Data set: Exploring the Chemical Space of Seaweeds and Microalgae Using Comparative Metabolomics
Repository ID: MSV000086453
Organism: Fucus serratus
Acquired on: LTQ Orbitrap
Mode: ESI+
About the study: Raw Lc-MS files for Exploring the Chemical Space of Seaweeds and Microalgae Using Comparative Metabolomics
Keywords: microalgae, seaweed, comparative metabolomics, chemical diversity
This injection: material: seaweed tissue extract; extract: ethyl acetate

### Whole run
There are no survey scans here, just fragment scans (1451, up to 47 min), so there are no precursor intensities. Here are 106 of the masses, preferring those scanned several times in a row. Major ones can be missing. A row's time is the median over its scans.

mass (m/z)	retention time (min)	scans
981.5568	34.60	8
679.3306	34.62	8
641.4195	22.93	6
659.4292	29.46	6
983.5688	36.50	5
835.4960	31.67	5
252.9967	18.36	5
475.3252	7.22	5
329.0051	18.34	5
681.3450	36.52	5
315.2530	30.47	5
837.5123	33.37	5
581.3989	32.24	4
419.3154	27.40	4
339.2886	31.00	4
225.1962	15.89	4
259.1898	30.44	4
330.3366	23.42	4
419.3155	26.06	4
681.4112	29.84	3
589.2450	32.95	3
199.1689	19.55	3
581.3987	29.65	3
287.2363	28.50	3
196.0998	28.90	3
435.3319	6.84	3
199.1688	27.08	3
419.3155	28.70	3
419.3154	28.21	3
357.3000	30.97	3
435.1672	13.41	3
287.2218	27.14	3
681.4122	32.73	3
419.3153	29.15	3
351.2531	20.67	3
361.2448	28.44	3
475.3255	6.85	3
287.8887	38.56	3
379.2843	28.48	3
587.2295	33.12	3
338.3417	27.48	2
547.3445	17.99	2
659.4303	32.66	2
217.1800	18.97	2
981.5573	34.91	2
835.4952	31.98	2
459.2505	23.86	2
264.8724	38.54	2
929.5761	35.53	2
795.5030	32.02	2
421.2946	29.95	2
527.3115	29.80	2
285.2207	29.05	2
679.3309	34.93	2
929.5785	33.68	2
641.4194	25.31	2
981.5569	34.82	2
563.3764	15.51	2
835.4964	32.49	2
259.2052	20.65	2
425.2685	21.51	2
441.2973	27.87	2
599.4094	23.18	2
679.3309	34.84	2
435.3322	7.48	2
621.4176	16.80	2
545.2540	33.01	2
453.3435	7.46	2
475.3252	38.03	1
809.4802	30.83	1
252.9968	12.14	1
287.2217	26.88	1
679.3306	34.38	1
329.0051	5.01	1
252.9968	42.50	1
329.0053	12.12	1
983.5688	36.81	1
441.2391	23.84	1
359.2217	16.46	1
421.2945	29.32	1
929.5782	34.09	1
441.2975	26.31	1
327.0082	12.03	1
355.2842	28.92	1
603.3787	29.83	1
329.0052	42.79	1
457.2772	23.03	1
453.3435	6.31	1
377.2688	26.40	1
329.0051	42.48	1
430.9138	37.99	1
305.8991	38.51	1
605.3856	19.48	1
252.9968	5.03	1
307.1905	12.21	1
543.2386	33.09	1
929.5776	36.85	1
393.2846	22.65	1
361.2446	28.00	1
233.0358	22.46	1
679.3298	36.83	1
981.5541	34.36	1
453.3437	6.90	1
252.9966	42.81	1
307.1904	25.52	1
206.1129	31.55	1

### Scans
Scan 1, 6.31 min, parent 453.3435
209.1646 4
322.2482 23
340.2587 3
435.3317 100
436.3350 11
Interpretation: Tentatively O=C1CCCCCNC(=O)CCCCCNC(=O)CCCCCNC(=O)CCCCCN1 (C24H44N4O4, [M+H]+).
Ranked candidates for C24H44N4O4 [M+H]+: O=C1CCCCCNC(=O)CCCCCNC(=O)CCCCCNC(=O)CCCCCN1 0.65 | something else 0.35
Peak assignments: 209.1646 = C12H21N2O+ | 322.2482 = C18H32N3O2+ | 435.3317 = C24H43N4O3+ (H2O lost)

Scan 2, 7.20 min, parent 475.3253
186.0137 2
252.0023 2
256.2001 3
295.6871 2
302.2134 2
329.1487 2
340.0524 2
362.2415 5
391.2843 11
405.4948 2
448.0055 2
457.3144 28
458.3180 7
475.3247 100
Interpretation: Ion C24H44N4NaO4+, likely [M+Na]+ of C24H44N4O4; structure open. A better scan would help confirm this.
Ranked candidates for C24H44N4O4 [M+Na]+: O=C1CCCCCNC(=O)CCCCCNC(=O)CCCCCNC(=O)CCCCCN1 0.20 | CC(C)CC1NC(=O)C(CC(C)C)NC(=O)C(CC(C)C)NC(=O)C(CC(C)C)NC1=O 0.13 | O=C1CCCCC(=O)NCCCCCCNC(=O)CCCCC(=O)NCCCCCCN1 0.03 | something else 0.64
Peak assignments: 256.2001 = C11H27N3NaO2+ | 362.2415 = C18H33N3NaO3+ | 457.3144 = C24H42N4NaO3+ (H2O lost) | 475.3247 = C24H44N4NaO4+ (precursor)

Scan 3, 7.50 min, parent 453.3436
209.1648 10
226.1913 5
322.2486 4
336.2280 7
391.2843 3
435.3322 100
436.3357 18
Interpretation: Tentatively O=C1CCCCC(=O)NCCCCCCNC(=O)CCCCC(=O)NCCCCCCN1 (C24H44N4O4, [M+H]+).
Ranked candidates for C24H44N4O4 [M+H]+: O=C1CCCCC(=O)NCCCCCCNC(=O)CCCCC(=O)NCCCCCCN1 0.65 | O=C1CCCCCNC(=O)CCCCCNC(=O)CCCCCNC(=O)CCCCCN1 0.08 | something else 0.27
Peak assignments: 209.1648 = C12H21N2O+ | 226.1913 = C12H24N3O+ | 336.2280 = C18H30N3O3+ | 435.3322 = C24H43N4O3+ (H2O lost)

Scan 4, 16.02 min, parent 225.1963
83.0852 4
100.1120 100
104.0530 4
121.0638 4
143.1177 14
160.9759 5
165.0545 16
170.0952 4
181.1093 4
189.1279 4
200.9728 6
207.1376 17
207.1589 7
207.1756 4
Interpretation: Likely Dicyclohexylurea, O=C(NC1CCCCC1)NC1CCCCC1 (C13H24N2O, [M+H]+). A better scan would help confirm this.
Ranked candidates for C13H24N2O [M+H]+: Dicyclohexylurea, O=C(NC1CCCCC1)NC1CCCCC1 0.74 | something else 0.26
Peak assignments: 83.0852 = C6H11+ (piece *C1CCCCC1) | 100.1120 = C6H14N+ (piece *NC1CCCCC1) | 143.1177 = C7H15N2O+ (piece *NC(=O)NC1CCCCC1)

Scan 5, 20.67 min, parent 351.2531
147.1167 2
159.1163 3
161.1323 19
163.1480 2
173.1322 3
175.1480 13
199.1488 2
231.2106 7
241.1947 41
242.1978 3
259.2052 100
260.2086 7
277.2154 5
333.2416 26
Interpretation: A weak lead: MG 18:4, C21H34O4, [M+H]+.
Peak assignments: 161.1323 = C12H17+ | 175.1480 = C13H19+ | 231.2106 = C17H27+ | 241.1947 = C18H25+ | 259.2052 = C18H27O+ (C3H8O3 lost) | 277.2154 = C18H29O2+ (C3H6O2 lost) | 333.2416 = C21H33O3+ (H2O lost)

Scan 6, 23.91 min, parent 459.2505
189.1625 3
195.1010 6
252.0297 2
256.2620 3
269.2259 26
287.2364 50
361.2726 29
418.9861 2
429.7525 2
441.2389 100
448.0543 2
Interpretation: A weak lead: LPA 20:4, C23H39O7P, [M+H]+.
Peak assignments: 195.1010 = C11H15O3+ | 269.2259 = C20H29+ | 287.2364 = C20H31O+ | 441.2389 = C23H38O6P+ (H2O lost)

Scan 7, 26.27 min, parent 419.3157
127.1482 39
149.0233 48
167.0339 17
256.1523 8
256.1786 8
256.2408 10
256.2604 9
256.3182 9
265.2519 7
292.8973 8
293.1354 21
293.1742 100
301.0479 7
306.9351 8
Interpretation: Ion C26H43O4+, likely [M+H]+ of C26H42O4; structure open. Likely class: Benzene and substituted derivatives.
Peak assignments: 127.1482 = C9H19+ | 149.0233 = C8H5O3+ | 167.0339 = C8H7O4+ | 265.2519 = C18H33O+ | 293.1742 = C17H25O4+

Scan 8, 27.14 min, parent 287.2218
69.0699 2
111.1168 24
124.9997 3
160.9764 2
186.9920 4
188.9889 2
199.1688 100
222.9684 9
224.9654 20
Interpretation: Ion C16H31O4+, likely [M+H]+ of C16H30O4; structure open.
Ranked candidates for C16H30O4 [M+H]+: 2,2,4-Trimethyl-1,3-pentadienol diisobutyrate, CC(C)C(=O)OCC(C)(C)C(OC(=O)C(C)C)C(C)C 0.19 | CCCOC(=O)C(C)(C)CCC(C)(C)C(=O)OCCC (in silico) 0.04 | dipropyl 2-(2-methylpropyl)-2-propan-2-ylpropanedioate, CCCOC(=O)C(CC(C)C)(C(=O)OCCC)C(C)C 0.03 | something else 0.74
Peak assignments: 111.1168 = C8H15+ | 199.1688 = C12H23O2+ (C4H8O2 lost)

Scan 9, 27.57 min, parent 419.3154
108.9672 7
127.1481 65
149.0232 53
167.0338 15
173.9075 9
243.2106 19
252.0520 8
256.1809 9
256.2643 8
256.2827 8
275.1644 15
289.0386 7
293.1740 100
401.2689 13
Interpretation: Ion C26H43O4+, likely [M+H]+ of C26H42O4; structure open. Likely class: Benzene and substituted derivatives.
Ranked candidates for C26H42O4 [M+H]+: Diisononyl phthalate, CC(C)CCCCCCOC(=O)c1ccccc1C(=O)OCCCCCCC(C)C 0.25 | Bis(3,5,5-trimethylhexyl) phthalate, CC(CCOC(=O)c1ccccc1C(=O)OCCC(C)CC(C)(C)C)CC(C)(C)C 0.11 | bis(3,5,5-trimethylhexyl) benzene-1,4-dicarboxylate, CC(CCOC(=O)c1ccc(C(=O)OCCC(C)CC(C)(C)C)cc1)CC(C)(C)C 0.09 | Di(2,6-dimethyl-4-heptyl) phthalate, CC(C)CC(CC(C)C)OC(=O)c1ccccc1C(=O)OC(CC(C)C)CC(C)C 0.04 | something else 0.51
Peak assignments: 127.1481 = C9H19+ | 149.0232 = C8H5O3+ | 167.0338 = C8H7O4+ | 243.2106 = C18H27+ | 275.1644 = C17H23O3+ | 293.1740 = C17H25O4+

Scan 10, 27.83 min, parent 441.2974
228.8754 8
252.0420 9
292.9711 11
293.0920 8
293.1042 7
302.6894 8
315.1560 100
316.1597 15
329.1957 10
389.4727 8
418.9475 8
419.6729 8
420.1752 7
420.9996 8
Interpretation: [M+Na]+ of C26H42O4; probably Diisononyl phthalate, CC(C)CCCCCCOC(=O)c1ccccc1C(=O)OCCCCCCC(C)C or a near isomer. A better scan would help confirm this.
Ranked candidates for C26H42O4 [M+Na]+: Diisononyl phthalate, CC(C)CCCCCCOC(=O)c1ccccc1C(=O)OCCCCCCC(C)C 0.47 | Bis(3,5,5-trimethylhexyl) phthalate, CC(CCOC(=O)c1ccccc1C(=O)OCCC(C)CC(C)(C)C)CC(C)(C)C 0.09 | Di(2,6-dimethyl-4-heptyl) phthalate, CC(C)CC(CC(C)C)OC(=O)c1ccccc1C(=O)OC(CC(C)C)CC(C)C 0.06 | bis(2,4-dimethylheptyl) benzene-1,2-dicarboxylate, CCCC(C)CC(C)COC(=O)c1ccccc1C(=O)OCC(C)CC(C)CCC 0.05 | Dinonyl phthalate, CCCCCCCCCOC(=O)c1ccccc1C(=O)OCCCCCCCCC 0.05 | something else 0.28
Peak assignments: 315.1560 = C17H24NaO4+

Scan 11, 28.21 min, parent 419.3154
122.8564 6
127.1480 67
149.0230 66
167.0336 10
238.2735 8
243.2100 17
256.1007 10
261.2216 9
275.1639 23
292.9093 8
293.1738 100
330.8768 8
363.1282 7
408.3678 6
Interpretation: Ion C26H43O4+, likely [M+H]+ of C26H42O4; structure open.
Ranked candidates for C26H42O4 [M+H]+: Diisononyl phthalate, CC(C)CCCCCCOC(=O)c1ccccc1C(=O)OCCCCCCC(C)C 0.25 | Bis(3,5,5-trimethylhexyl) phthalate, CC(CCOC(=O)c1ccccc1C(=O)OCCC(C)CC(C)(C)C)CC(C)(C)C 0.11 | bis(3,5,5-trimethylhexyl) benzene-1,4-dicarboxylate, CC(CCOC(=O)c1ccc(C(=O)OCCC(C)CC(C)(C)C)cc1)CC(C)(C)C 0.09 | Di(2,6-dimethyl-4-heptyl) phthalate, CC(C)CC(CC(C)C)OC(=O)c1ccccc1C(=O)OC(CC(C)C)CC(C)C 0.04 | something else 0.51
Peak assignments: 127.1480 = C9H19+ | 149.0230 = C8H5O3+ | 167.0336 = C8H7O4+ | 243.2100 = C18H27+ | 261.2216 = C18H29O+ | 275.1639 = C17H23O3+ | 293.1738 = C17H25O4+

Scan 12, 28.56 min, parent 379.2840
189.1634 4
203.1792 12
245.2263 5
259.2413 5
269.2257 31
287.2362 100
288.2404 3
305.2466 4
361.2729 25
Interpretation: Tentative: MG 20:4 (C23H38O4, [M+H]+). The chain is known only by its carbons and double bonds.
Peak assignments: 189.1634 = C14H21+ | 203.1792 = C15H23+ | 245.2263 = C18H29+ | 259.2413 = C19H31+ | 269.2257 = C20H29+ | 287.2362 = C20H31O+ (C3H8O3 lost) | 305.2466 = C20H33O2+ (C3H6O2 lost) | 361.2729 = C23H37O3+ (H2O lost)

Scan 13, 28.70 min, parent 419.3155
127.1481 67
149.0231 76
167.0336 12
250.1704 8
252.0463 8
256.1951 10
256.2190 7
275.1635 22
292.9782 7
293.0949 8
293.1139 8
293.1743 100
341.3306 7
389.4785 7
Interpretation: Ion C26H43O4+, likely [M+H]+ of C26H42O4; structure open. Likely class: Benzene and substituted derivatives.
Ranked candidates for C26H42O4 [M+H]+: Diisononyl phthalate, CC(C)CCCCCCOC(=O)c1ccccc1C(=O)OCCCCCCC(C)C 0.25 | Bis(3,5,5-trimethylhexyl) phthalate, CC(CCOC(=O)c1ccccc1C(=O)OCCC(C)CC(C)(C)C)CC(C)(C)C 0.11 | bis(3,5,5-trimethylhexyl) benzene-1,4-dicarboxylate, CC(CCOC(=O)c1ccc(C(=O)OCCC(C)CC(C)(C)C)cc1)CC(C)(C)C 0.09 | Di(2,6-dimethyl-4-heptyl) phthalate, CC(C)CC(CC(C)C)OC(=O)c1ccccc1C(=O)OC(CC(C)C)CC(C)C 0.04 | something else 0.51
Peak assignments: 127.1481 = C9H19+ | 149.0231 = C8H5O3+ | 167.0336 = C8H7O4+ | 275.1635 = C17H23O3+ | 293.1743 = C17H25O4+

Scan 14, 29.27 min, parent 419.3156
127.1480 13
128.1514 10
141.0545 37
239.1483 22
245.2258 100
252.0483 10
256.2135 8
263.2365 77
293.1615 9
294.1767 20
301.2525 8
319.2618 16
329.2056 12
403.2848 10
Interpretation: Ion C26H43O4+, likely [M+H]+ of C26H42O4; structure open.
Peak assignments: 127.1480 = C9H19+ | 141.0545 = C7H9O3+ | 245.2258 = C18H29+ | 263.2365 = C18H31O+ | 301.2525 = C21H33O+ | 403.2848 = C25H39O4+ (CH4 lost)

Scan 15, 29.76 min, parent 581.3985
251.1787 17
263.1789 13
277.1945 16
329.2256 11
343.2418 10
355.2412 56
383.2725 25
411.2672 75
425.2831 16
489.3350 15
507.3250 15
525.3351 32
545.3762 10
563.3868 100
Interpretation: Ion C40H53O3+, likely [M+H]+ of C40H52O3; structure open.
Peak assignments: 251.1787 = C19H23+ | 263.1789 = C20H23+ | 277.1945 = C21H25+ | 329.2256 = C25H29+ | 343.2418 = C26H31+ | 355.2412 = C27H31+ | 383.2725 = C29H35+ | 411.2672 = C30H35O+ | 425.2831 = C31H37O+ | 489.3350 = C33H45O3+ (C7H8 lost) | 507.3250 = C36H43O2+ (C4H10O lost) | 525.3351 = C36H45O3+ (C4H8 lost) | 545.3762 = C40H49O+ (2 H2O lost) | 563.3868 = C40H51O2+ (H2O lost)

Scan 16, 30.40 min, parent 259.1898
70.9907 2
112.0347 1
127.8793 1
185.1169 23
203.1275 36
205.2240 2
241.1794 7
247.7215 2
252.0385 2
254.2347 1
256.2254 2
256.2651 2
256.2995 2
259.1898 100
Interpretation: Ion C14H27O4+, likely [M+H]+ of C14H26O4; structure open. A better scan would help confirm this.
Ranked candidates for C14H26O4 [M+H]+: dibutyladipate, CCCCOC(=O)CCCCC(=O)OCCCC 0.08 | Diisobutyl adipate, CC(C)COC(=O)CCCCC(=O)OCC(C)C 0.04 | 10-butoxy-10-oxodecanoic acid, CCCCOC(=O)CCCCCCCCC(=O)O (in silico) 0.03 | something else 0.85
Peak assignments: 185.1169 = C10H17O3+ (C4H10O lost) | 203.1275 = C10H19O4+ (C4H8 lost) | 241.1794 = C14H25O3+ (H2O lost) | 259.1898 = C14H27O4+ (precursor)

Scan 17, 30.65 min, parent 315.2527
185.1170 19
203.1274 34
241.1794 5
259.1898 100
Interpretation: C18H34O4, seen as [M+H]+. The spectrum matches Dibutyl sebacate, C(CC)COC(=O)CCCCCCCCC(=O)OCCCC (MSI level 2). Isomers are not excluded.
Peak assignments: 185.1170 = C10H17O3+ | 203.1274 = C10H19O4+ | 241.1794 = C14H25O3+ (piece *C(=O)CCCCCCCCC(=O)OCCCC) | 259.1898 = C14H27O4+ (piece *OC(=O)CCCCCCCCC(=O)OCCCC)

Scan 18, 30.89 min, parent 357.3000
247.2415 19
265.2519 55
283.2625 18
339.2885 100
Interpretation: Level 3: C21H40O4 | [M+H]+ | MG 18:1 or isomer.
Peak assignments: 247.2415 = C18H31+ | 265.2519 = C18H33O+ (C3H8O3 lost) | 283.2625 = C18H35O2+ (C3H6O2 lost) | 339.2885 = C21H39O3+ (H2O lost)

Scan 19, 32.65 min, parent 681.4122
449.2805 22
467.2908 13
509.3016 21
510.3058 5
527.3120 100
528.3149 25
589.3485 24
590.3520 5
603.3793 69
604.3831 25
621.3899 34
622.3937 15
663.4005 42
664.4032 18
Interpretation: [M+Na]+ of C42H58O6; probably Fucoxanthin, CC(=O)OC1CC(C)(C)C(=C=CC(C)=CC=CC(C)=CC=CC=C(C)C=CC=C(C)C(=O)CC23OC2(C)CC(O)CC3(C)C)C(C)(O)C1 or a near isomer.
Ranked candidates for C42H58O6 [M+Na]+: Fucoxanthin, CC(=O)OC1CC(C)(C)C(=C=CC(C)=CC=CC(C)=CC=CC=C(C)C=CC=C(C)C(=O)CC23OC2(C)CC(O)CC3(C)C)C(C)(O)C1 0.40 | CC(=O)OC1CC(C)(C)C2(C=CC(C)=CC=CC(C)=CC=CC=C(C)C=CC=C(C)C(=O)CC34OC3(C)CC(O)CC4(C)C)OC2(C)C1 0.03 | something else 0.57
Peak assignments: 449.2805 = C31H38NaO+ | 467.2908 = C31H40NaO2+ | 509.3016 = C33H42NaO3+ | 527.3120 = C33H44NaO4+ | 589.3485 = C35H50NaO6+ (C7H8 lost) | 603.3793 = C40H52NaO3+ (C2H6O3 lost) | 621.3899 = C40H54NaO4+ (C2H4O2 lost) | 663.4005 = C42H56NaO5+ (H2O lost)

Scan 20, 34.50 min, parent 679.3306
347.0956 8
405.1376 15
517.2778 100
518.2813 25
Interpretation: Ion C33H52NaO13+, likely [M+Na]+ of C33H52O13; structure open.
Peak assignments: 347.0956 = C12H20NaO10+ | 405.1376 = C15H26NaO11+ | 517.2778 = C27H42NaO8+

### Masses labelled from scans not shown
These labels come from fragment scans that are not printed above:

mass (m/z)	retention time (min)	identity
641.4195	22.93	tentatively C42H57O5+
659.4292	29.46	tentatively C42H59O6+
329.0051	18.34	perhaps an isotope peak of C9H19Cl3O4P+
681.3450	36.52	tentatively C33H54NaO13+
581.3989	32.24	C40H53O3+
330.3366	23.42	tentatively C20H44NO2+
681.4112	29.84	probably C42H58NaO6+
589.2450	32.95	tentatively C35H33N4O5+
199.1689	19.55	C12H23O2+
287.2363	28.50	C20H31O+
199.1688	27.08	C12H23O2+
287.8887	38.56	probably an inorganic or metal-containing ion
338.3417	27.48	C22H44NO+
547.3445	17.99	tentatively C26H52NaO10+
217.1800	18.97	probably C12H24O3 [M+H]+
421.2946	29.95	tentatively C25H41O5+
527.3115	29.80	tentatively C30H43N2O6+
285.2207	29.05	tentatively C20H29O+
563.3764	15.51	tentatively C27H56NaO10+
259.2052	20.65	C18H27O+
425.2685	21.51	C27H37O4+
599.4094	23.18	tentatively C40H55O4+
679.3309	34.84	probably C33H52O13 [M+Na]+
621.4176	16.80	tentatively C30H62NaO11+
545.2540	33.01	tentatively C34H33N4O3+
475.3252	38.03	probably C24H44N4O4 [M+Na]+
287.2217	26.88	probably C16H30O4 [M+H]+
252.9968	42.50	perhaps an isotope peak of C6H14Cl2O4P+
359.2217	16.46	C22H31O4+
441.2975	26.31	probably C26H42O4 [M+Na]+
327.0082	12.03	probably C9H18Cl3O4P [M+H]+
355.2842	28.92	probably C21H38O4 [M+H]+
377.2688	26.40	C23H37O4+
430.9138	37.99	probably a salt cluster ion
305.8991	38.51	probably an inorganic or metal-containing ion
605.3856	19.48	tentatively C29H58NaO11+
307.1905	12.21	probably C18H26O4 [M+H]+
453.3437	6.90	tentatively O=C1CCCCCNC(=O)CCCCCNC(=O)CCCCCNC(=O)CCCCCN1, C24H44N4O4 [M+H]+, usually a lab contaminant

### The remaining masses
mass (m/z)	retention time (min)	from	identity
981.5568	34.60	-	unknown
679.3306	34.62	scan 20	probably C33H52O13 [M+Na]+
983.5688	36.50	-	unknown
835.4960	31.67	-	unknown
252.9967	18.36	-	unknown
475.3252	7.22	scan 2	probably C24H44N4O4 [M+Na]+
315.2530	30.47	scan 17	putatively Dibutyl sebacate, C18H34O4 [M+H]+, usually a lab contaminant
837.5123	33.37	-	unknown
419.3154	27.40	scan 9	probably C26H42O4 [M+H]+
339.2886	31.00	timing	probably [M+H-H2O]+ of the molecule that gives 357.3000 (tentatively MG 18:1 or an isomer)
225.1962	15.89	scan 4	likely Dicyclohexylurea, C13H24N2O [M+H]+, usually a lab contaminant
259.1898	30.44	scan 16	probably C14H26O4 [M+H]+
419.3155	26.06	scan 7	probably C26H42O4 [M+H]+
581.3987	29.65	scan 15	probably C40H52O3 [M+H]+
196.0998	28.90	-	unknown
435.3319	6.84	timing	probably [M+H-H2O]+ of the molecule that gives 453.3437 (tentatively O=C1CCCCCNC(=O)CCCCCNC(=O)CCCCCNC(=O)CCCCCN1), usually a lab contaminant
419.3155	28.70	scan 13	probably C26H42O4 [M+H]+
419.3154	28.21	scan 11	probably C26H42O4 [M+H]+
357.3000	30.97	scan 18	tentatively MG 18:1 or an isomer, C21H40O4 [M+H]+
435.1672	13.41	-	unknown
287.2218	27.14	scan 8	probably C16H30O4 [M+H]+
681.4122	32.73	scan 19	likely Fucoxanthin or an isomer, C42H58O6 [M+Na]+
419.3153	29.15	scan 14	probably C26H42O4 [M+H]+
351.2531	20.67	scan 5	tentatively MG 18:4, C21H34O4 [M+H]+
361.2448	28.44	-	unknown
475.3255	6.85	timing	probably [M+Na]+ of the molecule that gives 453.3437 (tentatively O=C1CCCCCNC(=O)CCCCCNC(=O)CCCCCNC(=O)CCCCCN1), usually a lab contaminant
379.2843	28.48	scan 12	tentatively MG 20:4 or an isomer, C23H38O4 [M+H]+
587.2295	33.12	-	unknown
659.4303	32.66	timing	probably [M+H]+ of the molecule that gives 681.4122 (likely Fucoxanthin or an isomer)
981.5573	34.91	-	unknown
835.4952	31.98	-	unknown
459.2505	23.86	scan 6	tentatively LPA 20:4, C23H39O7P [M+H]+
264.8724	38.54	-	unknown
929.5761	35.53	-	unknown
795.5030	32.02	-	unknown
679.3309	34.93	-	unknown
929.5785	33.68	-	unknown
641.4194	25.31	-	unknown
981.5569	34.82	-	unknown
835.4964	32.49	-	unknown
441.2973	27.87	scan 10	likely Diisononyl phthalate or an isomer, C26H42O4 [M+Na]+, usually a lab contaminant
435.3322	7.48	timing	probably [M+H-H2O]+ of the molecule that gives 453.3435 (tentatively O=C1CCCCC(=O)NCCCCCCNC(=O)CCCCC(=O)NCCCCCCN1), usually a lab contaminant
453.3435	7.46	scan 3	tentatively O=C1CCCCC(=O)NCCCCCCNC(=O)CCCCC(=O)NCCCCCCN1, C24H44N4O4 [M+H]+, usually a lab contaminant
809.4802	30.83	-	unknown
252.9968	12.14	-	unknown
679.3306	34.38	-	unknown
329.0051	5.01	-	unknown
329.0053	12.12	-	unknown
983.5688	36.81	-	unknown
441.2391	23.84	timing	probably [M+H-H2O]+ of the molecule that gives 459.2505 (tentatively LPA 20:4)
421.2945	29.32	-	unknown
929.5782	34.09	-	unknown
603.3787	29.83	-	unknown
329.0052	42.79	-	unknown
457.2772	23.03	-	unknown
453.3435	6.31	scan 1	tentatively O=C1CCCCCNC(=O)CCCCCNC(=O)CCCCCNC(=O)CCCCCN1, C24H44N4O4 [M+H]+, usually a lab contaminant
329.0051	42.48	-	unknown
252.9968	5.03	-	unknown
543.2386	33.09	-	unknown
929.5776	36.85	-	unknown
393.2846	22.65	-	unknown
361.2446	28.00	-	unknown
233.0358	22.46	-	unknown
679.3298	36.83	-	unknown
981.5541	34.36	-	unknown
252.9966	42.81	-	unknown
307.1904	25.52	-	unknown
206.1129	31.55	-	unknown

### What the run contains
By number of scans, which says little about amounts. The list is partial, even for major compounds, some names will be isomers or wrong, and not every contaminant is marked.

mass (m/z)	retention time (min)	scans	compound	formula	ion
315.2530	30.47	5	putatively Dibutyl sebacate, usually a lab contaminant	C18H34O4	[M+H]+
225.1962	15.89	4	likely Dicyclohexylurea, usually a lab contaminant	C13H24N2O	[M+H]+
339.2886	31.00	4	tentatively MG 18:1 or an isomer	C21H40O4	probably [M+H-H2O]+
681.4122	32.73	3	likely Fucoxanthin or an isomer	C42H58O6	[M+Na]+
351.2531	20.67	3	tentatively MG 18:4	C21H34O4	[M+H]+
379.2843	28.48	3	tentatively MG 20:4 or an isomer	C23H38O4	[M+H]+
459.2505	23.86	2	tentatively LPA 20:4	C23H39O7P	[M+H]+
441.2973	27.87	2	likely Diisononyl phthalate or an isomer, usually a lab contaminant	C26H42O4	[M+Na]+
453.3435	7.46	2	tentatively O=C1CCCCC(=O)NCCCCCCNC(=O)CCCCC(=O)NCCCCCCN1, usually a lab contaminant	C24H44N4O4	[M+H]+
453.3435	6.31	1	tentatively O=C1CCCCCNC(=O)CCCCCNC(=O)CCCCCNC(=O)CCCCCN1, usually a lab contaminant	C24H44N4O4	[M+H]+